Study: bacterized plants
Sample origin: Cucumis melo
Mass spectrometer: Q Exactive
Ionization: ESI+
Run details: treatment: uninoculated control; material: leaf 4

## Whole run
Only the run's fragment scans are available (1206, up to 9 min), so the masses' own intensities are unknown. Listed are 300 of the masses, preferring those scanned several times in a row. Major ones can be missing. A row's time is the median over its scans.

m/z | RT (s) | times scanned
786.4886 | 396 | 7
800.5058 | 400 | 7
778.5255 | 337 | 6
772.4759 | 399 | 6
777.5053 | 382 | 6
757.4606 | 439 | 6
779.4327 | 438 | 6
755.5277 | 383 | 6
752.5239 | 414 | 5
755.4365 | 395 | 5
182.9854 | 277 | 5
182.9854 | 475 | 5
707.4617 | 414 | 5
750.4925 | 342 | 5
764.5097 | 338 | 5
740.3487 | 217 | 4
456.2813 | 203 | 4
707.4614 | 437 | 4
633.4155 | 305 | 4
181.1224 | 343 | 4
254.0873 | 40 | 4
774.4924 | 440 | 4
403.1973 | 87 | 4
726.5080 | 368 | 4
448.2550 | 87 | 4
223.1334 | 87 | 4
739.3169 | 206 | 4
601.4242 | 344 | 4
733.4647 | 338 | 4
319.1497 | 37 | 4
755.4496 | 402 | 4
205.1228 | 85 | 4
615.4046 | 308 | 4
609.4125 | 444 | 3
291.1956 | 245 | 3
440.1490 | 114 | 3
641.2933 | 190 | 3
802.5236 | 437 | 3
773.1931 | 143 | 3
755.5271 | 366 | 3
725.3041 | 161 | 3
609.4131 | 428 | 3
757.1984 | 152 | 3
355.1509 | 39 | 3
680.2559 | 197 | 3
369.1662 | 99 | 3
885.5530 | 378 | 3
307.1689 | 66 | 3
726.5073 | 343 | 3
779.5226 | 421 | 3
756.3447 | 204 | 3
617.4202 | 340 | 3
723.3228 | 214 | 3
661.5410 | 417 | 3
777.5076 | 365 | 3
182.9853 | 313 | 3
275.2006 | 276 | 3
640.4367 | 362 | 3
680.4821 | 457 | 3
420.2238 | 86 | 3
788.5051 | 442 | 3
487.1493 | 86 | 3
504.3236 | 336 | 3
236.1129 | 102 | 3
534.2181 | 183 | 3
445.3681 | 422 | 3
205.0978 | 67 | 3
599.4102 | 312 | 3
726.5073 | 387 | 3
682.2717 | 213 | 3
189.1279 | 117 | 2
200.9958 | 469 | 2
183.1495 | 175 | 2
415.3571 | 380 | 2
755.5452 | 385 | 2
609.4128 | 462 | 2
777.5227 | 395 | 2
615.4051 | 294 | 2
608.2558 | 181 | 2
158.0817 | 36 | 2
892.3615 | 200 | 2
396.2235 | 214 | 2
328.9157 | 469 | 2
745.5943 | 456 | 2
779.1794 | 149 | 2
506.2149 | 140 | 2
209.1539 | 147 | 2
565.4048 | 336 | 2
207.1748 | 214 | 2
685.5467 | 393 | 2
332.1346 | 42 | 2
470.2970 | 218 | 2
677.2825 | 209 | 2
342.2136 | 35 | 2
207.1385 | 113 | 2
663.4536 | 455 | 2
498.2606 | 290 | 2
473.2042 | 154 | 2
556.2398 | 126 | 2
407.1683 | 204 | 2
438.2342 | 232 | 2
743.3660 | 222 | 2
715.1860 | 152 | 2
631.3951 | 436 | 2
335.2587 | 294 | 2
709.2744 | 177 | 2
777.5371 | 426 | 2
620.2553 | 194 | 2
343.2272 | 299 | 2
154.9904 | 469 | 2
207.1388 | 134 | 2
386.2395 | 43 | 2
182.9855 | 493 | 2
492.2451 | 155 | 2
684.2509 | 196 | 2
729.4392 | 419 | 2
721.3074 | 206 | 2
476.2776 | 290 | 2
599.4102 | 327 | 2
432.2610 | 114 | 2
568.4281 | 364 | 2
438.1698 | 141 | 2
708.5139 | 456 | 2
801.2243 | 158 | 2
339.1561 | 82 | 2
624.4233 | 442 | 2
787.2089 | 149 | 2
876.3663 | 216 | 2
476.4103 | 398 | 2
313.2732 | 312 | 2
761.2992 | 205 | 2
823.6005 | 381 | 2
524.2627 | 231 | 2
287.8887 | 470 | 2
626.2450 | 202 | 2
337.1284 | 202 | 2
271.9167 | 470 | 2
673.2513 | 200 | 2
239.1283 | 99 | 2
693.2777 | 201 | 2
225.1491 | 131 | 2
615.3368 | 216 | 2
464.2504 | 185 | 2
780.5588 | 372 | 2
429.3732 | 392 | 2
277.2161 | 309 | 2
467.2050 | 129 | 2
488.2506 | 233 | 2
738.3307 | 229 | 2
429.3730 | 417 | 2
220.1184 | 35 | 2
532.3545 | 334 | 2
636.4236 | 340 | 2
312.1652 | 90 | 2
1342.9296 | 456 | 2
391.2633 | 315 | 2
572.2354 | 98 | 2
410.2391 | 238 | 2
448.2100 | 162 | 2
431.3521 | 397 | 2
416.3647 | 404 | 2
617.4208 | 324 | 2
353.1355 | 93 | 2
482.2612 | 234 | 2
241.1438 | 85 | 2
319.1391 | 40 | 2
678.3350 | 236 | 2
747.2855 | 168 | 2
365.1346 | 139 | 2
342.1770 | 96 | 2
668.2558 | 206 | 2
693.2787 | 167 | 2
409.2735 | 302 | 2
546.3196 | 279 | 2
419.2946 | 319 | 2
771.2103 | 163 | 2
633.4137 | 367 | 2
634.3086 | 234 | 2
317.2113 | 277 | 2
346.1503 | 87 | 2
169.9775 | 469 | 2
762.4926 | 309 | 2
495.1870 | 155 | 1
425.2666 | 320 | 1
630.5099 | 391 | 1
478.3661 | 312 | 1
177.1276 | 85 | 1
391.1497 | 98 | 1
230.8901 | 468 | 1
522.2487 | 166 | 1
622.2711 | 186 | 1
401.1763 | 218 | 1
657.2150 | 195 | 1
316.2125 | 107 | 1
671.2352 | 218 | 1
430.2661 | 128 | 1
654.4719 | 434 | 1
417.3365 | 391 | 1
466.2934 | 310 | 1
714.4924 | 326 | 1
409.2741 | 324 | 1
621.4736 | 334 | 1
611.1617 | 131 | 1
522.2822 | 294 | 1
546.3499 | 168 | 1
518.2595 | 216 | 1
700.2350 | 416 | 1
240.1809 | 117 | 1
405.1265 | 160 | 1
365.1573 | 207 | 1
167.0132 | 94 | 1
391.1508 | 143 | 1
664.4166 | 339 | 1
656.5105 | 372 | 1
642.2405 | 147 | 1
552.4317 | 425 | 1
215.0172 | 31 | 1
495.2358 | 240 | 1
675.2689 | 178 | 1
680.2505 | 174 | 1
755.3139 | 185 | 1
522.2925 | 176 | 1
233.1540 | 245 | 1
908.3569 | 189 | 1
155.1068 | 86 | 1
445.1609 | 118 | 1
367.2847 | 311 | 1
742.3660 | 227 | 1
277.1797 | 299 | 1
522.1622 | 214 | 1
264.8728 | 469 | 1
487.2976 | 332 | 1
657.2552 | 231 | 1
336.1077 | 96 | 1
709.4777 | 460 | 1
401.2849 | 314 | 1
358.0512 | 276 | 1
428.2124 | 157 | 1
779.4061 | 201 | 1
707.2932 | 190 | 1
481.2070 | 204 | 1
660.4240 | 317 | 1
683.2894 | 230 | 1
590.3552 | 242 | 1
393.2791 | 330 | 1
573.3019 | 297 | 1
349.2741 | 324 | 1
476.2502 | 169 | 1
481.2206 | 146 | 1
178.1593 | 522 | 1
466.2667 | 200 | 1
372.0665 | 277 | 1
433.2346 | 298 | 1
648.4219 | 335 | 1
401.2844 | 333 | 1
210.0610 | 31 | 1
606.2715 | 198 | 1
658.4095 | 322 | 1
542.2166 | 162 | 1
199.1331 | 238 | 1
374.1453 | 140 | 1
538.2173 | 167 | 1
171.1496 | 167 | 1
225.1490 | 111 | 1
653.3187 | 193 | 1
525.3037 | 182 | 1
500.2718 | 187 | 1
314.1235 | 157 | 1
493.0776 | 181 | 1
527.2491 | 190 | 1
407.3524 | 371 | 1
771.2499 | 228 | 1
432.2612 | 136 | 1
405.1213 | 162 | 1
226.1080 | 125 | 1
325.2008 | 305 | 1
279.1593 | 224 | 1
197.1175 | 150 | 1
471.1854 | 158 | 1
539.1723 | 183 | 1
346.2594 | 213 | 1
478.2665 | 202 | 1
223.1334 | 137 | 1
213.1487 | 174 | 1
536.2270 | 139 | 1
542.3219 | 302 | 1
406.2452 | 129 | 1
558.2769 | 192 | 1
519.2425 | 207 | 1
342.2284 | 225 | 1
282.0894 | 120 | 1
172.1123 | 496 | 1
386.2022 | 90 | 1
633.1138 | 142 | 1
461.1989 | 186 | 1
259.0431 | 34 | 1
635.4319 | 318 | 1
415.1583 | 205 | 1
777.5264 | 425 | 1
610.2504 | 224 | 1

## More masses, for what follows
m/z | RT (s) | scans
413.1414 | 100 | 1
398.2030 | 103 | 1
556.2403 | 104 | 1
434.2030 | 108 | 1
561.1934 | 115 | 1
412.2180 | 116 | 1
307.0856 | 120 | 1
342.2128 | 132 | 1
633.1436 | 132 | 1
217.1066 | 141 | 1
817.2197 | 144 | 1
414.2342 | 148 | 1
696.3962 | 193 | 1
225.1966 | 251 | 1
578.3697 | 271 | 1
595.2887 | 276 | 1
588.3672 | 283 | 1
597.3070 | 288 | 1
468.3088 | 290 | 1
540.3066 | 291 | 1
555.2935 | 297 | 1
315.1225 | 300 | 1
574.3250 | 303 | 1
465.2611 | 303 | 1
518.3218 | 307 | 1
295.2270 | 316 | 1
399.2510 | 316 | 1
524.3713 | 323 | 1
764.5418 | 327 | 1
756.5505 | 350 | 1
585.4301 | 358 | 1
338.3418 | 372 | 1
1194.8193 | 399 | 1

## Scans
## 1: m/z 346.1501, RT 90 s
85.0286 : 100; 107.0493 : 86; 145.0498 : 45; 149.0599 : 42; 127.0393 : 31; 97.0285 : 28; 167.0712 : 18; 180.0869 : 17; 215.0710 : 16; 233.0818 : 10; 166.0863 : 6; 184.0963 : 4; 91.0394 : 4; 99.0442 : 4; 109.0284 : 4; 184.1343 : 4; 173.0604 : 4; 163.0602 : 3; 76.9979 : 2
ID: Tentatively O=C(O)CCc1ccc(OC2OC(CO)C(O)C(O)C2O)cc1 or a related isomer (C15H20O8, [M+NH4]+). Estimated probability 0.59. Likely class: Organooxygen compounds.
Annotated peaks: 233.0818 = C13H13O4+; 215.0710 = C13H11O3+; 184.0963 = C9H14NO3+; 180.0869 = C6H14NO5+; 167.0712 = C9H11O3+; 166.0863 = C9H12NO2+; 149.0599 = C9H9O2+; 145.0498 = C6H9O4+; 127.0393 = C6H7O3+; 107.0493 = C7H7O+; 97.0285 = C5H5O2+; 85.0286 = C4H5O2+

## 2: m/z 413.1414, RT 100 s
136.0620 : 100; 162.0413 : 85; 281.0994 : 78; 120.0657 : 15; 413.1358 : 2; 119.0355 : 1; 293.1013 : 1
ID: [M+H]+ of C15H20N6O8, probably N6-Threonylcarbamoyladenosine, CC(O)C(NC(=O)Nc1ncnc2c1ncn2C1OC(CO)C(O)C1O)C(=O)O. Estimated probability 0.76. Likely class: Purine nucleosides.
Chance of each structure for C15H20N6O8 [M+H]+: N6-Threonylcarbamoyladenosine, CC(O)C(NC(=O)Nc1ncnc2c1ncn2C1OC(CO)C(O)C1O)C(=O)O (0.76); other (0.24)
Annotated peaks: 281.0994 = C10H13N6O4+; 162.0413 = C6H4N5O+; 136.0620 = C5H6N5+ protonated adenine; 120.0657 = C4H10NO3+

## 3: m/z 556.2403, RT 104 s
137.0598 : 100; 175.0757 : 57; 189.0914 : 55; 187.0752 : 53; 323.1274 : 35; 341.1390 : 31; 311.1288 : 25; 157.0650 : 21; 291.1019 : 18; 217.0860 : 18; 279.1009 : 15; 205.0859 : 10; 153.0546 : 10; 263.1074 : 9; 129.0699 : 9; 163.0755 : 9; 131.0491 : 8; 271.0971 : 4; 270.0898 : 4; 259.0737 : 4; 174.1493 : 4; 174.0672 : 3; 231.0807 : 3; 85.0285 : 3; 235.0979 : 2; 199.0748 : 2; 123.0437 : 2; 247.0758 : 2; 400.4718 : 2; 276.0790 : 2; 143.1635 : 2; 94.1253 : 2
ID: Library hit: COc1cc(C(O)C2COC(c3ccc(OC4OC(CO)C(O)C(O)C4O)c(OC)c3)C2CO)ccc1O; C26H34O12; [M+NH4]+. Isomers are not excluded. Class: Lignan glycosides.
Annotated peaks: 291.1019 = C19H15O3+; 279.1009 = C18H15O3+; 271.0971 = C16H15O4+; 217.0860 = C13H13O3+; 205.0859 = C12H13O3+; 189.0914 = C12H13O2+; 187.0752 = C12H11O2+; 175.0757 = C11H11O2+; 163.0755 = C10H11O2+; 157.0650 = C11H9O+; 153.0546 = C8H9O3+; 137.0598 = C8H9O2+

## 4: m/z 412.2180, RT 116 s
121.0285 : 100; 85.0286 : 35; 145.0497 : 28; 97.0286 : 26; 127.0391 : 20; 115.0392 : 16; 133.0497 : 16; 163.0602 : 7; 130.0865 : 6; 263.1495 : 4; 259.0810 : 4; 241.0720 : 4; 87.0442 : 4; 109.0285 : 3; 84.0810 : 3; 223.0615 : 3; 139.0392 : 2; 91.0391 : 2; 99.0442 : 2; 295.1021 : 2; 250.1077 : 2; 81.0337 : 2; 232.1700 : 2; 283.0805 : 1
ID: Tentatively 3-Hexenylvicianoside, CCC=CCCOC1OC(COC2OCC(O)C(O)C2O)C(O)C(O)C1O or a related isomer (C17H30O10, [M+NH4]+). Estimated probability 0.61.
Annotated peaks: 263.1495 = C12H23O6+; 163.0602 = C6H11O5+; 145.0497 = C6H9O4+; 133.0497 = C5H9O4+; 127.0391 = C6H7O3+; 121.0285 = C7H5O2+; 115.0392 = C5H7O3+; 97.0286 = C5H5O2+; 85.0286 = C4H5O2+

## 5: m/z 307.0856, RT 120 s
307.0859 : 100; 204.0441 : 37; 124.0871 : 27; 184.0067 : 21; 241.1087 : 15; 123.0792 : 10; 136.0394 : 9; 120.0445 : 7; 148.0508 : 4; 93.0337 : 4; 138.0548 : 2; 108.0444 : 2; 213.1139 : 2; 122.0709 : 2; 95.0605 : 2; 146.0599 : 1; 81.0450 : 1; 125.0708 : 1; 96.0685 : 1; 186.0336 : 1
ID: [M+H]+ of C13H14N4O3S, probably Cc1cc(C)nc(NS(=O)(=O)c2ccc(NC=O)cc2)n1. Estimated probability 0.73. Likely class: Benzene and substituted derivatives.
Chance of each structure for C13H14N4O3S [M+H]+: Cc1cc(C)nc(NS(=O)(=O)c2ccc(NC=O)cc2)n1 (0.73); other (0.27)
Annotated peaks: 307.0859 = precursor; 241.1087 = C13H13N4O+ (H2O2S lost); 213.1139 = C12H13N4+ (CH2O3S lost); 204.0441 = C6H10N3O3S+; 184.0067 = C7H6NO3S+; 148.0508 = C7H6N3O+; 138.0548 = C7H8NO2+; 136.0394 = C7H6NO2+; 124.0871 = C6H10N3+; 123.0792 = C6H9N3+•; 122.0709 = C6H8N3+; 120.0445 = C7H6NO+; 108.0444 = C6H6NO+; 95.0605 = C5H7N2+; 93.0337 = C6H5O+

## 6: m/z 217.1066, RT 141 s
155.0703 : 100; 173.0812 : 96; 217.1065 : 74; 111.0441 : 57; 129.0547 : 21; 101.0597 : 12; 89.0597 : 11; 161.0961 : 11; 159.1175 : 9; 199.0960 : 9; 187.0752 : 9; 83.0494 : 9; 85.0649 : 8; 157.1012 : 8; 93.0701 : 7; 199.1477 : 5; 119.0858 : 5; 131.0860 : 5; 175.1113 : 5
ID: [M+H]+ of C10H16O5; best candidate, uncertain: Lactone G (AA-DEG), O=C1CCCCC(=O)OCCOCCO1. Estimated probability 0.61.
Chance of each structure for C10H16O5 [M+H]+: Lactone G (AA-DEG), O=C1CCCCC(=O)OCCOCCO1 (0.61); other (0.39)
Annotated peaks: 217.1065 = precursor; 199.0960 = C10H15O4+ (H2O lost); 173.0812 = C8H13O4+ (C2H4O lost); 155.0703 = C8H11O3+ (C2H6O2 lost); 129.0547 = C6H9O3+ (C4H8O2 lost); 119.0858 = C9H11+; 111.0441 = C6H7O2+; 101.0597 = C5H9O2+; 93.0701 = C7H9+; 89.0597 = C4H9O2+; 85.0649 = C5H9O+; 83.0494 = C5H7O+

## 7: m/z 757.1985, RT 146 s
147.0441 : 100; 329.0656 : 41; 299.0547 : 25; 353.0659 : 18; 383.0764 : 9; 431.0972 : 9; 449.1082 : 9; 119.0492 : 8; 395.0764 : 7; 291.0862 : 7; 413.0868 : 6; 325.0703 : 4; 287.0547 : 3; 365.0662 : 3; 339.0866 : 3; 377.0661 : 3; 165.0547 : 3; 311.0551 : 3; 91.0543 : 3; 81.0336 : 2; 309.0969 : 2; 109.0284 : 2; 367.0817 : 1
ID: [M+H]+ of C36H36O18: Isoorientin 2''-[p-coumaroyl-(->6)-glucoside], O=C(C=Cc1ccc(O)cc1)OCC1OC(OC2C(c3c(O)cc4oc(-c5ccc(O)c(O)c5)cc(=O)c4c3O)OC(CO)C(O)C2O)C(O)C(O)C1O, or an isomer much like it. Estimated probability 0.99. Likely class: Flavonoids.
Chance of each structure for C36H36O18 [M+H]+: Isoorientin 2''-[p-coumaroyl-(->6)-glucoside], O=C(C=Cc1ccc(O)cc1)OCC1OC(OC2C(c3c(O)cc4oc(-c5ccc(O)c(O)c5)cc(=O)c4c3O)OC(CO)C(O)C2O)C(O)C(O)C1O (0.10); O=C(C=Cc1ccc(O)cc1)OCC1OC(Oc2cc3oc(-c4ccc(O)c(O)c4)cc(=O)c3c(O)c2C2OC(CO)C(O)C(O)C2O)C(O)C(O)C1O (in silico) (0.07); other (0.83)
Annotated peaks: 449.1082 = C21H21O11+; 431.0972 = C21H19O10+; 413.0868 = C21H17O9+; 395.0764 = C21H15O8+; 383.0764 = C20H15O8+; 353.0659 = C19H13O7+; 329.0656 = C17H13O7+; 325.0703 = C18H13O6+; 299.0547 = C16H11O6+; 291.0862 = C15H15O6+; 147.0441 = C9H7O2+; 119.0492 = C8H7O+

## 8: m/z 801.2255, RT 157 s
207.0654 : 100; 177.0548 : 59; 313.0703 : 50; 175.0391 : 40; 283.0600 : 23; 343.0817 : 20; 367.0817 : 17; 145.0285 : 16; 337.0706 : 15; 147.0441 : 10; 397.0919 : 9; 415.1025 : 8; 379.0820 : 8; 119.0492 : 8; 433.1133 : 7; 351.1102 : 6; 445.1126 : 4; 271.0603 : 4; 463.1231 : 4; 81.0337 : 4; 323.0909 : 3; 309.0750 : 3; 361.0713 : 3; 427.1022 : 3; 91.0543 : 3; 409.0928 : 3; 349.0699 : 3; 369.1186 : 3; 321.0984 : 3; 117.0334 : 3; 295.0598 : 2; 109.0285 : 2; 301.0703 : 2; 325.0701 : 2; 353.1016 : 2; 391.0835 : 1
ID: Tentatively 6'''-O-Sinapoylsaponarin, COc1cc(C=CC(=O)OCC2OC(Oc3cc4oc(-c5ccc(O)cc5)cc(=O)c4c(O)c3C3OC(CO)C(O)C(O)C3O)C(O)C(O)C2O)cc(OC)c1O or a related isomer (C38H40O19, [M+H]+). Estimated probability 0.52.
Chance of each structure for C38H40O19 [M+H]+: 6'''-O-Sinapoylsaponarin, COc1cc(C=CC(=O)OCC2OC(Oc3cc4oc(-c5ccc(O)cc5)cc(=O)c4c(O)c3C3OC(CO)C(O)C(O)C3O)C(O)C(O)C2O)cc(OC)c1O (0.15); 2''-O-(6-sinapoylglucosyl)isovitexin, COc1cc(C=CC(=O)OCC2OC(OC3C(c4c(O)cc5oc(-c6ccc(O)cc6)cc(=O)c5c4O)OC(CO)C(O)C3O)C(O)C(O)C2O)cc(OC)c1O (0.09); other (0.76)
Annotated peaks: 445.1126 = C22H21O10+; 433.1133 = C21H21O10+; 415.1025 = C21H19O9+; 397.0919 = C21H17O8+; 379.0820 = C21H15O7+; 367.0817 = C20H15O7+; 343.0817 = C18H15O7+; 337.0706 = C19H13O6+; 313.0703 = C17H13O6+; 283.0600 = C16H11O5+; 207.0654 = C11H11O4+; 177.0548 = C10H9O3+; 175.0391 = C10H7O3+; 147.0441 = C9H7O2+; 145.0285 = C9H5O2+; 119.0492 = C8H7O+

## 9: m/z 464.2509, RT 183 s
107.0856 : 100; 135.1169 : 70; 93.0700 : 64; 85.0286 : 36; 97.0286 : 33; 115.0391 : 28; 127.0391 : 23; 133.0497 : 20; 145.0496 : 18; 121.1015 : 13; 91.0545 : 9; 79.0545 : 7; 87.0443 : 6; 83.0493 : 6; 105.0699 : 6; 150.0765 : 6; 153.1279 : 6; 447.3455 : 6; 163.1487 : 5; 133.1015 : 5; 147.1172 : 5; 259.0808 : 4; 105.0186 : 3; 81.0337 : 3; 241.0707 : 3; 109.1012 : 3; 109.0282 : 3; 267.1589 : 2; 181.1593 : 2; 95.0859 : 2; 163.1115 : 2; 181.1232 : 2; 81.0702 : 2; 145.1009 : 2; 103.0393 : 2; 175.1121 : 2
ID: Level 3: C21H34O10 | [M+NH4]+ | CC1(C)C2CC=C(COC3OC(COC4OCC(O)(CO)C4O)C(O)C(O)C3O)C1C2 or isomer.
Annotated peaks: 267.1589 = C15H23O4+; 259.0808 = C11H15O7+; 241.0707 = C11H13O6+; 175.1121 = C12H15O+; 153.1279 = C10H17O+; 150.0765 = C5H12NO4+; 147.1172 = C11H15+; 145.0496 = C6H9O4+; 135.1169 = C10H15+; 133.0497 = C5H9O4+; 127.0391 = C6H7O3+; 115.0391 = C5H7O3+; 109.0282 = C6H5O2+; 107.0856 = C8H11+; 105.0699 = C8H9+; 97.0286 = C5H5O2+; 95.0859 = C7H11+; 93.0700 = C7H9+; 91.0545 = C7H7+; 87.0443 = C4H7O2+; 85.0286 = C4H5O2+; 79.0545 = C6H7+

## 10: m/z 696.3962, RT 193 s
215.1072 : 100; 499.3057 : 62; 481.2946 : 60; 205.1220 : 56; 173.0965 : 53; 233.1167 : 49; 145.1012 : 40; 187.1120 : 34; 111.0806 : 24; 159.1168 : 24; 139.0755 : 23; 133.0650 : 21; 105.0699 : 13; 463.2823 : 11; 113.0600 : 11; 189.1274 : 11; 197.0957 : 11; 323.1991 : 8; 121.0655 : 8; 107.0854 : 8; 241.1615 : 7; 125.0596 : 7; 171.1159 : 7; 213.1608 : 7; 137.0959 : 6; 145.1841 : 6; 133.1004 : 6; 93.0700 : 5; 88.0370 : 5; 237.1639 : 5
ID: [M+NH4]+ of C36H54O12; probably arvenin III, CC(C)(O)C=CC(=O)C(C)(O)C1C(O)CC2(C)C3CC=C4C(CC(OC5OC(CO)C(O)C(O)C5O)C(=O)C4(C)C)C3(C)C(=O)CC12C or a near isomer. Estimated probability 0.80. Likely class: Steroids and steroid derivatives.
Annotated peaks: 499.3057 = C30H43O6+; 237.1639 = C18H21+; 233.1167 = C14H17O3+; 215.1072 = C14H15O2+; 205.1220 = C13H17O2+; 197.0957 = C14H13O+; 189.1274 = C13H17O+; 187.1120 = C13H15O+; 173.0965 = C12H13O+; 159.1168 = C12H15+; 145.1012 = C11H13+; 139.0755 = C8H11O2+; 137.0959 = C9H13O+; 133.1004 = C10H13+; 133.0650 = C9H9O+; 125.0596 = C7H9O2+; 121.0655 = C8H9O+; 113.0600 = C6H9O2+; 111.0806 = C7H11O+; 107.0854 = C8H11+; 105.0699 = C8H9+; 93.0700 = C7H9+

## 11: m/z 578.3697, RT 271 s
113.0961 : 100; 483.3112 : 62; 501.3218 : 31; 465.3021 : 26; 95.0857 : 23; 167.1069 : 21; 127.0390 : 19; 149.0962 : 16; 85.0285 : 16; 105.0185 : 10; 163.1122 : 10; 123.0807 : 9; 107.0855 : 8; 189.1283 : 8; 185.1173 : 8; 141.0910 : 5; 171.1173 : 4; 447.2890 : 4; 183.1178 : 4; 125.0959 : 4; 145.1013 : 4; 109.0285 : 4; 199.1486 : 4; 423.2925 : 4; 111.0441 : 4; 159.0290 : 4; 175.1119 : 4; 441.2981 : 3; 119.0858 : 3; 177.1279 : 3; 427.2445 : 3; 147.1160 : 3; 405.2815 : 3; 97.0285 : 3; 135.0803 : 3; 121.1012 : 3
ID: Formula C32H48O8, ion [M+NH4]+. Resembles Dihydrocucurbitacin b (CC(=O)OC(C)(C)CCC(=O)C(C)(O)C1C(O)CC2(C)C3CC=C4C(CC(O)C(=O)C4(C)C)C3(C)C(=O)CC12C) but not peak for peak; possibly an isomer.
Annotated peaks: 501.3218 = C30H45O6+ (C2H7NO2 lost); 483.3112 = C30H43O5+; 465.3021 = C30H41O4+; 447.2890 = C30H39O3+; 199.1486 = C15H19+; 189.1283 = C13H17O+; 185.1173 = C10H17O3+; 183.1178 = C14H15+; 175.1119 = C12H15O+; 171.1173 = C13H15+; 167.1069 = C10H15O2+; 163.1122 = C11H15O+; 149.0962 = C10H13O+; 147.1160 = C11H15+; 145.1013 = C11H13+; 141.0910 = C8H13O2+; 135.0803 = C9H11O+; 123.0807 = C8H11O+; 121.1012 = C9H13+; 119.0858 = C9H11+; 113.0961 = C7H13O+; 111.0441 = C6H7O2+; 107.0855 = C8H11+; 95.0857 = C7H11+

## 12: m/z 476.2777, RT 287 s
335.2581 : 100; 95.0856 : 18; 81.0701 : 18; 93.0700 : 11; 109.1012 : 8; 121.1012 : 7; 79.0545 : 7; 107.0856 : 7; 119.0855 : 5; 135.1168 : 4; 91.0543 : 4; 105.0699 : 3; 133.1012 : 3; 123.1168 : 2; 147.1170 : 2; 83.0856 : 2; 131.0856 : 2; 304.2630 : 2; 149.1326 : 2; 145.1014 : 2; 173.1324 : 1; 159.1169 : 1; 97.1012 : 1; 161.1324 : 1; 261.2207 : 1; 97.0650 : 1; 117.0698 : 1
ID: LPE 18:3, C23H42NO7P, [M+H]+; lysophosphatidylethanolamine by its class-specific fragments.
Annotated peaks: 335.2581 = C21H35O3+; 135.1168 = C10H15+; 121.1012 = C9H13+; 119.0855 = C9H11+; 109.1012 = C8H13+; 107.0856 = C8H11+; 95.0856 = C7H11+; 93.0700 = C7H9+; 81.0701 = C6H9+; 79.0545 = C6H7+

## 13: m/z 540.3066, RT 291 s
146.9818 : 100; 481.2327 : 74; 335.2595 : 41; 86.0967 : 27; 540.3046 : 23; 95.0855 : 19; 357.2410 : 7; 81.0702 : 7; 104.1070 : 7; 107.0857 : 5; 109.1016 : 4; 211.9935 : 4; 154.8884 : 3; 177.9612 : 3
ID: A weak lead: LPC 18:3, C26H48NO7P, [M+Na]+. Estimated probability 0.64.
Annotated peaks: 540.3046 = precursor; 481.2327 = C23H39NaO7P+ (C3H9N lost); 335.2595 = C21H35O3+; 211.9935 = C2H8NNaO7P+; 146.9818 = C2H5NaO4P+; 109.1016 = C8H13+; 107.0857 = C8H11+; 104.1070 = C5H14NO+; 95.0855 = C7H11+; 86.0967 = C5H12N+; 81.0702 = C6H9+

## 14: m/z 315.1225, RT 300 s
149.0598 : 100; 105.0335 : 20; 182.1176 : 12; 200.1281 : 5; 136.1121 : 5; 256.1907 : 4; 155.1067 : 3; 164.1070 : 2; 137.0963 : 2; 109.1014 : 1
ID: [M+H]+ of C18H18O5, probably Diethylene glycol dibenzoate, O=C(OCCOCCOC(=O)c1ccccc1)c1ccccc1. Estimated probability 0.84.
Chance of each structure for C18H18O5 [M+H]+: Diethylene glycol dibenzoate, O=C(OCCOCCOC(=O)c1ccccc1)c1ccccc1 (0.84); other (0.16)
Annotated peaks: 149.0598 = C9H9O2+; 105.0335 = C7H5O+ benzoyl

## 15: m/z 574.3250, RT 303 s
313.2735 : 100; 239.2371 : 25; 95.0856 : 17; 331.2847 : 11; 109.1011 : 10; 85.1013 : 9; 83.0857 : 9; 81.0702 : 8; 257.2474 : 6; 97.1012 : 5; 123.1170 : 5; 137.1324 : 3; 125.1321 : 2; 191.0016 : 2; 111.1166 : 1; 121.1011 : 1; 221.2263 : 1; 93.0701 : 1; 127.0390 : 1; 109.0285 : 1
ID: A weak lead: SQMG 16:0, C25H48O11S, [M+NH4]+. Estimated probability 0.59.
Annotated peaks: 331.2847 = C19H39O4+; 313.2735 = C19H37O3+; 257.2474 = C16H33O2+; 239.2371 = C16H31O+; 123.1170 = C9H15+; 109.1011 = C8H13+; 97.1012 = C7H13+; 95.0856 = C7H11+; 85.1013 = C6H13+; 83.0857 = C6H11+; 81.0702 = C6H9+

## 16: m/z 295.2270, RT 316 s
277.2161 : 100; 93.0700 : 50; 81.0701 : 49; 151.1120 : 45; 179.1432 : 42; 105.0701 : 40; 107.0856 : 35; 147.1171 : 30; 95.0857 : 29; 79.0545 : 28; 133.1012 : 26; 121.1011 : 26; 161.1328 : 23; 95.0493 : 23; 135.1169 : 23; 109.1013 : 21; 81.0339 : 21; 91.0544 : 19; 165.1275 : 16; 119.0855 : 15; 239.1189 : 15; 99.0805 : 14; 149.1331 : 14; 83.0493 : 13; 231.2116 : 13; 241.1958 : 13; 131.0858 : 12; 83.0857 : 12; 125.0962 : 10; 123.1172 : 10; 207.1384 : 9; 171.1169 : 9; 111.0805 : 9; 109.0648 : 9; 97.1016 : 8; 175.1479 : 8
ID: A weak lead: FA 18:3;O, C18H30O3, [M+H]+. Estimated probability 0.55.
Annotated peaks: 277.2161 = C18H29O2+ (H2O lost); 241.1958 = C18H25+ (3 H2O lost); 231.2116 = C17H27+ (CH2O2 + H2O lost); 207.1384 = C13H19O2+ (C5H12O lost); 179.1432 = C12H19O+; 175.1479 = C13H19+; 165.1275 = C11H17O+; 161.1328 = C12H17+; 151.1120 = C10H15O+; 149.1331 = C11H17+; 147.1171 = C11H15+; 135.1169 = C10H15+; 133.1012 = C10H13+; 131.0858 = C10H11+; 125.0962 = C8H13O+; 123.1172 = C9H15+; 121.1011 = C9H13+; 119.0855 = C9H11+; 111.0805 = C7H11O+; 109.1013 = C8H13+; 109.0648 = C7H9O+; 107.0856 = C8H11+; 105.0701 = C8H9+; 99.0805 = C6H11O+; 97.1016 = C7H13+; 95.0857 = C7H11+; 95.0493 = C6H7O+; 93.0700 = C7H9+; 91.0544 = C7H7+; 83.0857 = C6H11+; 83.0493 = C5H7O+; 81.0701 = C6H9+; 81.0339 = C5H5O+; 79.0545 = C6H7+

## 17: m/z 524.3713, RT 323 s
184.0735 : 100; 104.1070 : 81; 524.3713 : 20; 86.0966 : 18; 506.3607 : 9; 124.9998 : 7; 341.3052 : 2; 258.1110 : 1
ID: [M+H]+ of LPC 18:0, C26H54NO7P (rule-based lipid annotation).
Annotated peaks: 524.3713 = precursor; 506.3607 = C26H53NO6P+ (H2O lost); 184.0735 = C5H15NO4P+; 124.9998 = C2H6O4P+; 104.1070 = C5H14NO+; 86.0966 = C5H12N+

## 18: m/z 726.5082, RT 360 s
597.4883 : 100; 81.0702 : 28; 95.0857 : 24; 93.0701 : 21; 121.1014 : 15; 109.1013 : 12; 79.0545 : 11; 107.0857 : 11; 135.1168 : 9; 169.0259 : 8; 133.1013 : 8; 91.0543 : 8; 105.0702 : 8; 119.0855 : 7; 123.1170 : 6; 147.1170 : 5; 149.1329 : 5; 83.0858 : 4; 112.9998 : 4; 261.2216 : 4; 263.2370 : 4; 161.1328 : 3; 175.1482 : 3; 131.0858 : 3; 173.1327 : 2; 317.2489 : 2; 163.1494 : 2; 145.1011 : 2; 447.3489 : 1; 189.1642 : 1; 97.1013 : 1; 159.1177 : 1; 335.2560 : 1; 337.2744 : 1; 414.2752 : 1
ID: Tentatively CCC=CCC=CCC=CCCCCCCCC(=O)OC(COC(=O)CCCCCCCC=CCC=CCCCCC)COP(=O)(O)OC or a related isomer (C40H69O8P, [M+NH4]+). Estimated probability 0.66. Likely class: Glycerophospholipids.
Annotated peaks: 169.0259 = C4H10O5P+; 149.1329 = C11H17+; 147.1170 = C11H15+; 135.1168 = C10H15+; 133.1013 = C10H13+; 123.1170 = C9H15+; 121.1014 = C9H13+; 119.0855 = C9H11+; 109.1013 = C8H13+; 107.0857 = C8H11+; 105.0702 = C8H9+; 95.0857 = C7H11+; 93.0701 = C7H9+; 91.0543 = C7H7+; 83.0858 = C6H11+; 81.0702 = C6H9+; 79.0545 = C6H7+

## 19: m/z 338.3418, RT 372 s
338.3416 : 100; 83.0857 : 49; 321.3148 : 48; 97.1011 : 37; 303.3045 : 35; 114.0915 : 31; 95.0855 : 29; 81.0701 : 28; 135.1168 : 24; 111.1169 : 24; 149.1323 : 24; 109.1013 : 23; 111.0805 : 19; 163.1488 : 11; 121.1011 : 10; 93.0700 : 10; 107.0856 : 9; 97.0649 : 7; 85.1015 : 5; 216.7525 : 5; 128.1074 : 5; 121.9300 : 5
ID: [M+H]+ of FA 22:1 amide, C22H43NO. Estimated probability 0.95.
Annotated peaks: 338.3416 = precursor; 321.3148 = C22H41O+ (NH3 lost); 303.3045 = C22H39+ (H2O + NH3 lost); 163.1488 = C12H19+; 149.1323 = C11H17+; 135.1168 = C10H15+; 128.1074 = C7H14NO+; 121.1011 = C9H13+; 114.0915 = C6H12NO+; 111.1169 = C8H15+; 111.0805 = C7H11O+; 109.1013 = C8H13+; 107.0856 = C8H11+; 97.1011 = C7H13+; 97.0649 = C6H9O+; 95.0855 = C7H11+; 93.0700 = C7H9+; 85.1015 = C6H13+; 83.0857 = C6H11+; 81.0701 = C6H9+

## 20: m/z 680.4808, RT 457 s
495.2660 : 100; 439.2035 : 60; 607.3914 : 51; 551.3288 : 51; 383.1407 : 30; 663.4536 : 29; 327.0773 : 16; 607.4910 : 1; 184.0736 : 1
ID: [M+NH4]+ of C42H63O4P, probably Tris(2,4-di-tert-butylphenyl)phosphate, CC(C)(C)c1ccc(OP(=O)(Oc2ccc(C(C)(C)C)cc2C(C)(C)C)Oc2ccc(C(C)(C)C)cc2C(C)(C)C)c(C(C)(C)C)c1. Estimated probability 0.84.
Chance of each structure for C42H63O4P [M+NH4]+: Tris(2,4-di-tert-butylphenyl)phosphate, CC(C)(C)c1ccc(OP(=O)(Oc2ccc(C(C)(C)C)cc2C(C)(C)C)Oc2ccc(C(C)(C)C)cc2C(C)(C)C)c(C(C)(C)C)c1 (0.84); other (0.16)
Annotated peaks: 663.4536 = C42H64O4P+ (NH3 lost); 607.3914 = C38H56O4P+ (C4H11N lost); 551.3288 = C34H48O4P+; 495.2660 = C30H40O4P+; 439.2035 = C26H32O4P+; 383.1407 = C22H24O4P+; 327.0773 = C18H16O4P+

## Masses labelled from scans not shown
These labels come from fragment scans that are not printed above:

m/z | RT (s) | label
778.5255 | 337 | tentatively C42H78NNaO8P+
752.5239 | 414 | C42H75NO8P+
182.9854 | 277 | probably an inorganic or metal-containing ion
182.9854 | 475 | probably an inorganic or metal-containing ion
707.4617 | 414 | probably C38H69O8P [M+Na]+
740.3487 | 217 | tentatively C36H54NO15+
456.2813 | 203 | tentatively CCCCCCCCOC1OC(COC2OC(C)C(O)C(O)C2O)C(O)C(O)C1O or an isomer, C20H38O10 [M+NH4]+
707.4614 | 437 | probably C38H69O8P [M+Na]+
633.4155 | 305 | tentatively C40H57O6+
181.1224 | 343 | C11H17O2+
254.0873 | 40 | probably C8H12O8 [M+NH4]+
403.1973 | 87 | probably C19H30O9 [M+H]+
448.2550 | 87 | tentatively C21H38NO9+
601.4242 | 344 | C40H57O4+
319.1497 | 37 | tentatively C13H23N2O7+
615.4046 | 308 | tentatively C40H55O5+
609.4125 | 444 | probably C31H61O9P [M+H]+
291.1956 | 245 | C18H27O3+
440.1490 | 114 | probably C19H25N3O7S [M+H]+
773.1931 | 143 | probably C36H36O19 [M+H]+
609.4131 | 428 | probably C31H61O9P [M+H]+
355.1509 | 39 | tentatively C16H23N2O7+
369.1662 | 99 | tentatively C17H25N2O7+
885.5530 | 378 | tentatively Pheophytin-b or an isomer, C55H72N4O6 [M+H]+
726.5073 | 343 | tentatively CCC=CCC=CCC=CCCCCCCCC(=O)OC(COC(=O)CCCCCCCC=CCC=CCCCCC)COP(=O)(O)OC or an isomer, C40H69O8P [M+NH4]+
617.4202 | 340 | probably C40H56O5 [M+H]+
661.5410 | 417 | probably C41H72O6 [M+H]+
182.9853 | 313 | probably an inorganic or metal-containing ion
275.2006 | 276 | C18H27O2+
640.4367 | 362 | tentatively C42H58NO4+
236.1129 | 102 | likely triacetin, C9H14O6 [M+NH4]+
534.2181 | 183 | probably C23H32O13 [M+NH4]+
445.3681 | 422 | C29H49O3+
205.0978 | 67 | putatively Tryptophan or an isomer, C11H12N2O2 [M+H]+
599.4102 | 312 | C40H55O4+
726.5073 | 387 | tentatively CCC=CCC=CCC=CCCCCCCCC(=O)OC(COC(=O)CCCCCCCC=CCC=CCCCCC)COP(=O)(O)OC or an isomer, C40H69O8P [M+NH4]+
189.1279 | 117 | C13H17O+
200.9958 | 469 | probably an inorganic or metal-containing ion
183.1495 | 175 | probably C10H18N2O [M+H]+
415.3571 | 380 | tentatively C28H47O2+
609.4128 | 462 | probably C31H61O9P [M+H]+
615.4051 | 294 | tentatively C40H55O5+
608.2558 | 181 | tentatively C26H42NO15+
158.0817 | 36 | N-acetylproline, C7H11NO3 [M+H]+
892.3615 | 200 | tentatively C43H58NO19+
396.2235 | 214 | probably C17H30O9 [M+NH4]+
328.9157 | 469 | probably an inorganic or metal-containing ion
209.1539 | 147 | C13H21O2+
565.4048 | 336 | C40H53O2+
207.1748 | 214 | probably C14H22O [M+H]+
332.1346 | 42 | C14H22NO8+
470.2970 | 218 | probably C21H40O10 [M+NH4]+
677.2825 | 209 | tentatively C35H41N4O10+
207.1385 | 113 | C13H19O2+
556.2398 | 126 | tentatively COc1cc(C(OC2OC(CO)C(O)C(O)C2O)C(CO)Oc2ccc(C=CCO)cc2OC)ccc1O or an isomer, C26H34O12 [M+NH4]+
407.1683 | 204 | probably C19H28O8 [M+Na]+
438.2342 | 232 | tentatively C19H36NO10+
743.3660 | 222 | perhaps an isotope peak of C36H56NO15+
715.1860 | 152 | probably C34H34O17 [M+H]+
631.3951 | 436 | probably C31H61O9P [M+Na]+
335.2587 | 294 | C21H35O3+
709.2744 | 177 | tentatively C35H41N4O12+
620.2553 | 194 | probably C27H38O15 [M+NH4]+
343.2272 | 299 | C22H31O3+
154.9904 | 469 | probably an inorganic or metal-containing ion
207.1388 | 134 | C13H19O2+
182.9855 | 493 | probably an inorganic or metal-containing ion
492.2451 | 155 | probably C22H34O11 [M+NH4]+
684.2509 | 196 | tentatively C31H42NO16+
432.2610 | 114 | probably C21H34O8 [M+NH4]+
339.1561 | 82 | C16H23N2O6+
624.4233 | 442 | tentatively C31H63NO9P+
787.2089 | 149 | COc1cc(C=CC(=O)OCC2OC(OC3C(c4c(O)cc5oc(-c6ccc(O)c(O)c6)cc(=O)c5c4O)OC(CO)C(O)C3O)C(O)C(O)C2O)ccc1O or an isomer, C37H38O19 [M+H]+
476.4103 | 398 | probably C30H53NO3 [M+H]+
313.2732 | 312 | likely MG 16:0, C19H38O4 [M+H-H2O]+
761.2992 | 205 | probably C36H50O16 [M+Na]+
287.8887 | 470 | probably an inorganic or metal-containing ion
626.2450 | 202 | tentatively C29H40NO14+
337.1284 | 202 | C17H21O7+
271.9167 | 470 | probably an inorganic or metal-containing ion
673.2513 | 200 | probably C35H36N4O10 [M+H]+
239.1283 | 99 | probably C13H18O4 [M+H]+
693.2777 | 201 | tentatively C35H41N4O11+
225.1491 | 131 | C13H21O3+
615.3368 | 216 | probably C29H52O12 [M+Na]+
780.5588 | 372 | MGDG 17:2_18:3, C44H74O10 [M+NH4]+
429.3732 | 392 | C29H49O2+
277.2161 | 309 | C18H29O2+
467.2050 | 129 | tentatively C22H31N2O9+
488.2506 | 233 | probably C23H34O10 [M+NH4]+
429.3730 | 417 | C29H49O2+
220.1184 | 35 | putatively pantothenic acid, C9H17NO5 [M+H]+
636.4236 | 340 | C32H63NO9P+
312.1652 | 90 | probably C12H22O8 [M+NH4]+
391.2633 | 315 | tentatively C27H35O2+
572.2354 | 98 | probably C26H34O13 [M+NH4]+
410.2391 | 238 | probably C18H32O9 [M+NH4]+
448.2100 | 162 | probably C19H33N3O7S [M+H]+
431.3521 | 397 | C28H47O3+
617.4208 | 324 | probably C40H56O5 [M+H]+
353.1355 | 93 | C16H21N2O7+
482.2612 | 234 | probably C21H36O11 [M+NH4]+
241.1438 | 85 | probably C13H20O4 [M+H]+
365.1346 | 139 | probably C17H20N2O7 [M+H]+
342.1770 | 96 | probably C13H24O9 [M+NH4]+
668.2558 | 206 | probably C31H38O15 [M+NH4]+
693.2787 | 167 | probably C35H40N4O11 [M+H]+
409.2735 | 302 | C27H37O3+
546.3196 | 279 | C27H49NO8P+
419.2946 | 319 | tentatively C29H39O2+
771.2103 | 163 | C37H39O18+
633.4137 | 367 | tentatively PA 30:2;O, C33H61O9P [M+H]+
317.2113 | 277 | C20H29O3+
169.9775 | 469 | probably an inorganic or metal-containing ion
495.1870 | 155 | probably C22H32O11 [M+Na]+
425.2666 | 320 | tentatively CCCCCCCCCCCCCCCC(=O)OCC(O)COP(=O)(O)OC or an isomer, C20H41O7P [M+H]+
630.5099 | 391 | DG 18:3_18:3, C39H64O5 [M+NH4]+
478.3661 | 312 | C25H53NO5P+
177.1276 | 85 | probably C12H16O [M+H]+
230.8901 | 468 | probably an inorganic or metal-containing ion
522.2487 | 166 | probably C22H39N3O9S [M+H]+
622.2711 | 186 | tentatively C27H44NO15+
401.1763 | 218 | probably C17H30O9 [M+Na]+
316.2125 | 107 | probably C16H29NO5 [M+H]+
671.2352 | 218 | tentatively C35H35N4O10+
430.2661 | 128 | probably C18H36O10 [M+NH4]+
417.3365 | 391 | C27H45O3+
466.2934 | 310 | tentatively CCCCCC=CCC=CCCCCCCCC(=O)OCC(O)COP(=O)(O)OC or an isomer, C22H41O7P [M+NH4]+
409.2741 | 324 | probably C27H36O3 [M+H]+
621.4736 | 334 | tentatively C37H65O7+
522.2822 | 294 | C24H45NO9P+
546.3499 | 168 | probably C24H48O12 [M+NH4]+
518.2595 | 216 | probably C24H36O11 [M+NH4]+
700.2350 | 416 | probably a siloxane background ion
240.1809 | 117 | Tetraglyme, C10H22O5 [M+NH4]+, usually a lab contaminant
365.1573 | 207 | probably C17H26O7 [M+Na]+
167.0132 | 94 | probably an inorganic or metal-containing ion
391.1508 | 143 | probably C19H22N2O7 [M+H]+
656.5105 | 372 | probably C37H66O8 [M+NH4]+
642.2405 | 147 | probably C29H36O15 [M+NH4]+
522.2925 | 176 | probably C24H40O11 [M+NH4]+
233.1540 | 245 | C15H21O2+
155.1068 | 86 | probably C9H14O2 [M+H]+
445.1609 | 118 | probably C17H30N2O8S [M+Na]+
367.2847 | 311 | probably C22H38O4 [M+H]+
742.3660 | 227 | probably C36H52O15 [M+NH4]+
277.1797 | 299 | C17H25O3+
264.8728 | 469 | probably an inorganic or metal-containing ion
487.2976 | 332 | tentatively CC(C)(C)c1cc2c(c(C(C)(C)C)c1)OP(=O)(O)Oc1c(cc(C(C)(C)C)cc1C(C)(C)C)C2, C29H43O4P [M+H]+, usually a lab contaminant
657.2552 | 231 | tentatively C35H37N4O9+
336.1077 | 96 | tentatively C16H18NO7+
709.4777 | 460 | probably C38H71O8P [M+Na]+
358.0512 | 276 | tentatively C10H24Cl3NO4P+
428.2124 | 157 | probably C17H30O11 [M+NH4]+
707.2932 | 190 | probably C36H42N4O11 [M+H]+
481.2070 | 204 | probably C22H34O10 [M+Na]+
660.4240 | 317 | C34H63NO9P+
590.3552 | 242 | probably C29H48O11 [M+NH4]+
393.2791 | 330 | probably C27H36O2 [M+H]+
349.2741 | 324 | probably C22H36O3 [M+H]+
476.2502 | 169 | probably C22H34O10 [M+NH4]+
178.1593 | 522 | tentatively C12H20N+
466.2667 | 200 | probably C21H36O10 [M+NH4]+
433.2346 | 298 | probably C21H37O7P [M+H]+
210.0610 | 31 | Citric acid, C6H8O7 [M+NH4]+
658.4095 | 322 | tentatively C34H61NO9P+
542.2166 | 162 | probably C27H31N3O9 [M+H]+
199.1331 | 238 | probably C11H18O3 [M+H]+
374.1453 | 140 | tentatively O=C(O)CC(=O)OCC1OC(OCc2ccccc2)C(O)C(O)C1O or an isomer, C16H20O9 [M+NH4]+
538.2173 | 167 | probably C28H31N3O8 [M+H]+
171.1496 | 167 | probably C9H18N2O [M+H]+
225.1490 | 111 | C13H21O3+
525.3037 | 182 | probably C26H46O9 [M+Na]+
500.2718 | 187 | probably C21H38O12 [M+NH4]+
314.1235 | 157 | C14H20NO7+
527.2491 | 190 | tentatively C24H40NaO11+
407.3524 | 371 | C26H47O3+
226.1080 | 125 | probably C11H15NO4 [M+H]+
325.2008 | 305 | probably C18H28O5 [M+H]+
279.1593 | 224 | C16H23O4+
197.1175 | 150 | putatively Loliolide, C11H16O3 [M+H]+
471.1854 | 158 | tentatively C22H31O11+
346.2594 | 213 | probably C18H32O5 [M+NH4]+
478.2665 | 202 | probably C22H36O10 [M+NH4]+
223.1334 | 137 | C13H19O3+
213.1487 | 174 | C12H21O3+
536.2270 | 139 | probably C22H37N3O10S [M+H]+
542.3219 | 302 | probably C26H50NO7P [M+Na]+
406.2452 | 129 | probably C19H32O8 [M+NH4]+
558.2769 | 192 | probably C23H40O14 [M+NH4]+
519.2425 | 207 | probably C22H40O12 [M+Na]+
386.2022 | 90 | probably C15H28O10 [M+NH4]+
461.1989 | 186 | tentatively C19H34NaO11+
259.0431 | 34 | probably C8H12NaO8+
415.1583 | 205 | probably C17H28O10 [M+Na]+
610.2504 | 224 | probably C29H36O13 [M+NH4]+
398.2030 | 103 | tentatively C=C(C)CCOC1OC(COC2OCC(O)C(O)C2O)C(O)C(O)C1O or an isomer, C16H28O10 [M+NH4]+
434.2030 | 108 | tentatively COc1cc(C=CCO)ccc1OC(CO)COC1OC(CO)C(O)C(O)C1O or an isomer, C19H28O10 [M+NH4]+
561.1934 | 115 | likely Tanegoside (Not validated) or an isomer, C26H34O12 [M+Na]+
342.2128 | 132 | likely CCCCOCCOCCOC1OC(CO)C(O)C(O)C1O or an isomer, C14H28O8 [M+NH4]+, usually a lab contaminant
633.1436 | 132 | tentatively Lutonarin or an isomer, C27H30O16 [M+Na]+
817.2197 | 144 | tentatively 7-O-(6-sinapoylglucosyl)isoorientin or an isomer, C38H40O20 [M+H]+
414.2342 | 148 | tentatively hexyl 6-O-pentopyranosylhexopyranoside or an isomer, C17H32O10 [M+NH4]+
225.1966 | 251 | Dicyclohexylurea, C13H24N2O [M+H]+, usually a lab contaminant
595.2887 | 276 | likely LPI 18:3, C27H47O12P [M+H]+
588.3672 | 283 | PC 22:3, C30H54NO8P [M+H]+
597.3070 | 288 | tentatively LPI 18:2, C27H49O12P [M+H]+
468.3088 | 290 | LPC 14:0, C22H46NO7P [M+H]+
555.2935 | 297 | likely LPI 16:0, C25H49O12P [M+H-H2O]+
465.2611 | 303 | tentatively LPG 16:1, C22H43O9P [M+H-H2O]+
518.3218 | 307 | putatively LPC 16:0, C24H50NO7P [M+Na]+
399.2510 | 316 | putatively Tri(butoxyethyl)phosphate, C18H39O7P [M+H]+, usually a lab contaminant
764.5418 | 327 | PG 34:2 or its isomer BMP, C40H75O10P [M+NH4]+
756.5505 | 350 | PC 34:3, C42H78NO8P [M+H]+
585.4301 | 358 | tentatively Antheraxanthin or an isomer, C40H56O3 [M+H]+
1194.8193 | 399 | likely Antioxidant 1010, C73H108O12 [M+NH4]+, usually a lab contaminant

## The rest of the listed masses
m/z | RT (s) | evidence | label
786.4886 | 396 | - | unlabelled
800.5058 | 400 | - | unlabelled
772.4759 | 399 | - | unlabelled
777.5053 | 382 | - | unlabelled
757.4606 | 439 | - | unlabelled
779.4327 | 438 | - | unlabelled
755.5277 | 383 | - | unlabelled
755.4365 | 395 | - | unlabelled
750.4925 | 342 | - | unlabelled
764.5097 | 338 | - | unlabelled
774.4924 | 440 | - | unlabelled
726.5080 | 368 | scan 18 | tentatively CCC=CCC=CCC=CCCCCCCCC(=O)OC(COC(=O)CCCCCCCC=CCC=CCCCCC)COP(=O)(O)OC or an isomer, C40H69O8P [M+NH4]+
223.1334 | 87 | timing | probably [M+H-H2O]+ of the molecule that gives 241.1438 (C13H20O4)
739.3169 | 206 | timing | probably [M+H]+ of the molecule that gives 761.2992 (C36H50O16)
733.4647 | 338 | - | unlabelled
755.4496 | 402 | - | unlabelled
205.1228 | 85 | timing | probably [M+H-2H2O]+ of the molecule that gives 241.1438 (C13H20O4)
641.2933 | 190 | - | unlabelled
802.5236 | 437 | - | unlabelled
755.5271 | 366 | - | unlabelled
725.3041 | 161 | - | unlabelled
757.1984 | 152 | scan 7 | Isoorientin 2''-[p-coumaroyl-(->6)-glucoside] or an isomer, C36H36O18 [M+H]+
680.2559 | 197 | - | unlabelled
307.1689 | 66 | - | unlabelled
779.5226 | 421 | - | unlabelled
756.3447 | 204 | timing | probably [M+NH4]+ of the molecule that gives 761.2992 (C36H50O16)
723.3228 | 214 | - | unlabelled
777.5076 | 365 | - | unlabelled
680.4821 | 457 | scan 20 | likely Tris(2,4-di-tert-butylphenyl)phosphate, C42H63O4P [M+NH4]+, usually a lab contaminant
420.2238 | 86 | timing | probably [M+NH4]+ of the molecule that gives 403.1973 (C19H30O9)
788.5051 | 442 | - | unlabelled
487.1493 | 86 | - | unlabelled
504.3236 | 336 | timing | probably [M+NH4]+ of the molecule that gives 487.2976 (C29H43O4P), usually a lab contaminant
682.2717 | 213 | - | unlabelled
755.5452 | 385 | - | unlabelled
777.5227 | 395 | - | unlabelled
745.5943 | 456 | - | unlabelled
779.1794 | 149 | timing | probably [M+Na]+ of the molecule that gives 757.1984 (C36H36O18)
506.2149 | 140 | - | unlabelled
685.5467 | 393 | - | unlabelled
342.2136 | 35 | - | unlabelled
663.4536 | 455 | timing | probably [M+H]+ of the molecule that gives 680.4821 (likely Tris(2,4-di-tert-butylphenyl)phosphate), usually a lab contaminant
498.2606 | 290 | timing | probably [M+Na]+ of the molecule that gives 476.2776 (LPE 18:3)
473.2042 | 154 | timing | probably [M+H]+ of the molecule that gives 495.1870 (C22H32O11)
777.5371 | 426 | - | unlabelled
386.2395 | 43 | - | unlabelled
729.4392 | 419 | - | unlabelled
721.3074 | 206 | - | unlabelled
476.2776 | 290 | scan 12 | LPE 18:3, C23H42NO7P [M+H]+
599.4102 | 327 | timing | probably [M+H-H2O]+ of the molecule that gives 617.4208 (C40H56O5)
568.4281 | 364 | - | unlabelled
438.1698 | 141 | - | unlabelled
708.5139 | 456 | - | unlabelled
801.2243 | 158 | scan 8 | tentatively 6'''-O-Sinapoylsaponarin or an isomer, C38H40O19 [M+H]+
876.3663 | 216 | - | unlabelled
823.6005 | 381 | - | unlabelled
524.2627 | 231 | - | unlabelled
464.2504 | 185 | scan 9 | tentatively CC1(C)C2CC=C(COC3OC(COC4OCC(O)(CO)C4O)C(O)C(O)C3O)C1C2 or an isomer, C21H34O10 [M+NH4]+
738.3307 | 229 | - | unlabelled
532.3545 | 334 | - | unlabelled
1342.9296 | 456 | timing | probably [2M+NH4]+ of the molecule that gives 680.4821 (likely Tris(2,4-di-tert-butylphenyl)phosphate), usually a lab contaminant
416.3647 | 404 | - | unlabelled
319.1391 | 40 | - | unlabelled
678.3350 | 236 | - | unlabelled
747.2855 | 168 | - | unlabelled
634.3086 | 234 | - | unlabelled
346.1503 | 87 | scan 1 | tentatively O=C(O)CCc1ccc(OC2OC(CO)C(O)C(O)C2O)cc1 or an isomer, C15H20O8 [M+NH4]+
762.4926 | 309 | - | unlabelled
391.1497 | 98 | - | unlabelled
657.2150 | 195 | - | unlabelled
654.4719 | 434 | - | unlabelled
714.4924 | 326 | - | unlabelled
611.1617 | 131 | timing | probably [M+H]+ of the molecule that gives 633.1436 (tentatively Lutonarin or an isomer)
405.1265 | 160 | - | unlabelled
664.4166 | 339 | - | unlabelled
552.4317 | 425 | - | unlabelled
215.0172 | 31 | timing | probably [M+Na]+ of the molecule that gives 210.0610 (Citric acid)
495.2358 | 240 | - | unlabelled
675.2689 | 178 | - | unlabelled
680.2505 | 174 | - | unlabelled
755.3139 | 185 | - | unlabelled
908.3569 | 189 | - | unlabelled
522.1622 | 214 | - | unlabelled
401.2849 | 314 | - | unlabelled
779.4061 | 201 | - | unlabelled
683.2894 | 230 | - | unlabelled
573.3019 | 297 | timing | probably [M+H]+ of the molecule that gives 555.2935 (likely LPI 16:0)
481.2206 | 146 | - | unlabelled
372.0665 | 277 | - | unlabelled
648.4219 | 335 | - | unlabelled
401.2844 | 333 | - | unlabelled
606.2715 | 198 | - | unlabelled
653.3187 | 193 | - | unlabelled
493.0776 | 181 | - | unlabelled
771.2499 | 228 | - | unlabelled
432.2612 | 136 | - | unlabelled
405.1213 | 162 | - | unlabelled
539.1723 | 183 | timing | probably [M+Na]+ of the molecule that gives 534.2181 (C23H32O13)
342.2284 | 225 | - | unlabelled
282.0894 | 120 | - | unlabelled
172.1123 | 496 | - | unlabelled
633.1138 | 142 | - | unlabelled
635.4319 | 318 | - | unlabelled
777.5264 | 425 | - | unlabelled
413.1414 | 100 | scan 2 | likely N6-Threonylcarbamoyladenosine, C15H20N6O8 [M+H]+
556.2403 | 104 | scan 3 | putatively COc1cc(C(O)C2COC(c3ccc(OC4OC(CO)C(O)C(O)C4O)c(OC)c3)C2CO)ccc1O or an isomer, C26H34O12 [M+NH4]+
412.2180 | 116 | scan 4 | tentatively 3-Hexenylvicianoside or an isomer, C17H30O10 [M+NH4]+
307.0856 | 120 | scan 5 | likely Cc1cc(C)nc(NS(=O)(=O)c2ccc(NC=O)cc2)n1, C13H14N4O3S [M+H]+
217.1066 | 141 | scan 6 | tentatively Lactone G (AA-DEG), C10H16O5 [M+H]+, usually a lab contaminant
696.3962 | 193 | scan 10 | likely arvenin III or an isomer, C36H54O12 [M+NH4]+
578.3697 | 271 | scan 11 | tentatively Dihydrocucurbitacin b or an isomer, C32H48O8 [M+NH4]+
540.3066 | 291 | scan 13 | tentatively LPC 18:3, C26H48NO7P [M+Na]+
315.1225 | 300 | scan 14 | likely Diethylene glycol dibenzoate, C18H18O5 [M+H]+, usually a lab contaminant
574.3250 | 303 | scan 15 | tentatively SQMG 16:0, C25H48O11S [M+NH4]+
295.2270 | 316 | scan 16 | tentatively FA 18:3;O, C18H30O3 [M+H]+
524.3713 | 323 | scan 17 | LPC 18:0, C26H54NO7P [M+H]+
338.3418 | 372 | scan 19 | FA 22:1 amide, C22H43NO [M+H]+, usually a lab contaminant

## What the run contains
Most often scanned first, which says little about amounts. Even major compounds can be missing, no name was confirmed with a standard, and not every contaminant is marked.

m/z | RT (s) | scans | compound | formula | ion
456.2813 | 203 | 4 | tentatively CCCCCCCCOC1OC(COC2OC(C)C(O)C(O)C2O)C(O)C(O)C1O or an isomer | C20H38O10 | [M+NH4]+
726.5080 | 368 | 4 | tentatively CCC=CCC=CCC=CCCCCCCCC(=O)OC(COC(=O)CCCCCCCC=CCC=CCCCCC)COP(=O)(O)OC or an isomer | C40H69O8P | [M+NH4]+
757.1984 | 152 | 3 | Isoorientin 2''-[p-coumaroyl-(->6)-glucoside] or an isomer | C36H36O18 | [M+H]+
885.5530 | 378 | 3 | tentatively Pheophytin-b or an isomer | C55H72N4O6 | [M+H]+
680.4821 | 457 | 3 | likely Tris(2,4-di-tert-butylphenyl)phosphate, usually a lab contaminant | C42H63O4P | [M+NH4]+
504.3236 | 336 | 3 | tentatively CC(C)(C)c1cc2c(c(C(C)(C)C)c1)OP(=O)(O)Oc1c(cc(C(C)(C)C)cc1C(C)(C)C)C2, usually a lab contaminant | C29H43O4P | probably [M+NH4]+
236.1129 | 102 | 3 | likely triacetin | C9H14O6 | [M+NH4]+
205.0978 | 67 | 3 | putatively Tryptophan or an isomer | C11H12N2O2 | [M+H]+
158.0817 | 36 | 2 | N-acetylproline | C7H11NO3 | [M+H]+
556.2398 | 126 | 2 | tentatively COc1cc(C(OC2OC(CO)C(O)C(O)C2O)C(CO)Oc2ccc(C=CCO)cc2OC)ccc1O or an isomer | C26H34O12 | [M+NH4]+
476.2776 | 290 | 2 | LPE 18:3 | C23H42NO7P | [M+H]+
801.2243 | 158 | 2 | tentatively 6'''-O-Sinapoylsaponarin or an isomer | C38H40O19 | [M+H]+
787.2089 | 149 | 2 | COc1cc(C=CC(=O)OCC2OC(OC3C(c4c(O)cc5oc(-c6ccc(O)c(O)c6)cc(=O)c5c4O)OC(CO)C(O)C3O)C(O)C(O)C2O)ccc1O or an isomer | C37H38O19 | [M+H]+
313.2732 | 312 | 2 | likely MG 16:0 | C19H38O4 | [M+H-H2O]+
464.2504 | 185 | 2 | tentatively CC1(C)C2CC=C(COC3OC(COC4OCC(O)(CO)C4O)C(O)C(O)C3O)C1C2 or an isomer | C21H34O10 | [M+NH4]+
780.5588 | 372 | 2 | MGDG 17:2_18:3 | C44H74O10 | [M+NH4]+
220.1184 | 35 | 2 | putatively pantothenic acid | C9H17NO5 | [M+H]+
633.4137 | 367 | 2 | tentatively PA 30:2;O | C33H61O9P | [M+H]+
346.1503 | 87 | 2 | tentatively O=C(O)CCc1ccc(OC2OC(CO)C(O)C(O)C2O)cc1 or an isomer | C15H20O8 | [M+NH4]+
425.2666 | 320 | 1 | tentatively CCCCCCCCCCCCCCCC(=O)OCC(O)COP(=O)(O)OC or an isomer | C20H41O7P | [M+H]+
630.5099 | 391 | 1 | DG 18:3_18:3 | C39H64O5 | [M+NH4]+
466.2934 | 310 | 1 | tentatively CCCCCC=CCC=CCCCCCCCC(=O)OCC(O)COP(=O)(O)OC or an isomer | C22H41O7P | [M+NH4]+
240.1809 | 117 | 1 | Tetraglyme, usually a lab contaminant | C10H22O5 | [M+NH4]+
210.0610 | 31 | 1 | Citric acid | C6H8O7 | [M+NH4]+
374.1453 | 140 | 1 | tentatively O=C(O)CC(=O)OCC1OC(OCc2ccccc2)C(O)C(O)C1O or an isomer | C16H20O9 | [M+NH4]+
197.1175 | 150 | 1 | putatively Loliolide | C11H16O3 | [M+H]+
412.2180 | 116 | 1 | tentatively 3-Hexenylvicianoside or an isomer | C17H30O10 | [M+NH4]+
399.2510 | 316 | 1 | putatively Tri(butoxyethyl)phosphate, usually a lab contaminant | C18H39O7P | [M+H]+
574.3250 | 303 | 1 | tentatively SQMG 16:0 | C25H48O11S | [M+NH4]+
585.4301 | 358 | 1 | tentatively Antheraxanthin or an isomer | C40H56O3 | [M+H]+
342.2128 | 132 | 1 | likely CCCCOCCOCCOC1OC(CO)C(O)C(O)C1O or an isomer, usually a lab contaminant | C14H28O8 | [M+NH4]+
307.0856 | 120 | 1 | likely Cc1cc(C)nc(NS(=O)(=O)c2ccc(NC=O)cc2)n1 | C13H14N4O3S | [M+H]+
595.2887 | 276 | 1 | likely LPI 18:3 | C27H47O12P | [M+H]+
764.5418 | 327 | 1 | PG 34:2 or its isomer BMP | C40H75O10P | [M+NH4]+
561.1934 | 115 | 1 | likely Tanegoside (Not validated) or an isomer | C26H34O12 | [M+Na]+
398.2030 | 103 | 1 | tentatively C=C(C)CCOC1OC(COC2OCC(O)C(O)C2O)C(O)C(O)C1O or an isomer | C16H28O10 | [M+NH4]+
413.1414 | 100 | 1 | likely N6-Threonylcarbamoyladenosine | C15H20N6O8 | [M+H]+
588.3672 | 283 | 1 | PC 22:3 | C30H54NO8P | [M+H]+
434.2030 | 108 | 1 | tentatively COc1cc(C=CCO)ccc1OC(CO)COC1OC(CO)C(O)C(O)C1O or an isomer | C19H28O10 | [M+NH4]+
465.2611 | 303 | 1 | tentatively LPG 16:1 | C22H43O9P | [M+H-H2O]+
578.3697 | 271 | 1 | tentatively Dihydrocucurbitacin b or an isomer | C32H48O8 | [M+NH4]+
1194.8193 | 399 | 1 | likely Antioxidant 1010, usually a lab contaminant | C73H108O12 | [M+NH4]+
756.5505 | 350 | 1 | PC 34:3 | C42H78NO8P | [M+H]+
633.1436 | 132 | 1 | tentatively Lutonarin or an isomer | C27H30O16 | [M+Na]+
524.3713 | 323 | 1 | LPC 18:0 | C26H54NO7P | [M+H]+
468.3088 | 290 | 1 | LPC 14:0 | C22H46NO7P | [M+H]+
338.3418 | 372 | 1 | FA 22:1 amide, usually a lab contaminant | C22H43NO | [M+H]+
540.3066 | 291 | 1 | tentatively LPC 18:3 | C26H48NO7P | [M+Na]+
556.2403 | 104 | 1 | putatively COc1cc(C(O)C2COC(c3ccc(OC4OC(CO)C(O)C(O)C4O)c(OC)c3)C2CO)ccc1O or an isomer | C26H34O12 | [M+NH4]+
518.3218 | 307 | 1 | putatively LPC 16:0 | C24H50NO7P | [M+Na]+
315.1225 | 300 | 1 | likely Diethylene glycol dibenzoate, usually a lab contaminant | C18H18O5 | [M+H]+
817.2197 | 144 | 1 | tentatively 7-O-(6-sinapoylglucosyl)isoorientin or an isomer | C38H40O20 | [M+H]+
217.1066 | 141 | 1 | tentatively Lactone G (AA-DEG), usually a lab contaminant | C10H16O5 | [M+H]+
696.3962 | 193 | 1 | likely arvenin III or an isomer | C36H54O12 | [M+NH4]+
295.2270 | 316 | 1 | tentatively FA 18:3;O | C18H30O3 | [M+H]+
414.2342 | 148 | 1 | tentatively hexyl 6-O-pentopyranosylhexopyranoside or an isomer | C17H32O10 | [M+NH4]+
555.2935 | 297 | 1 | likely LPI 16:0 | C25H49O12P | [M+H-H2O]+
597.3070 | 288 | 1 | tentatively LPI 18:2 | C27H49O12P | [M+H]+
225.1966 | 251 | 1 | Dicyclohexylurea, usually a lab contaminant | C13H24N2O | [M+H]+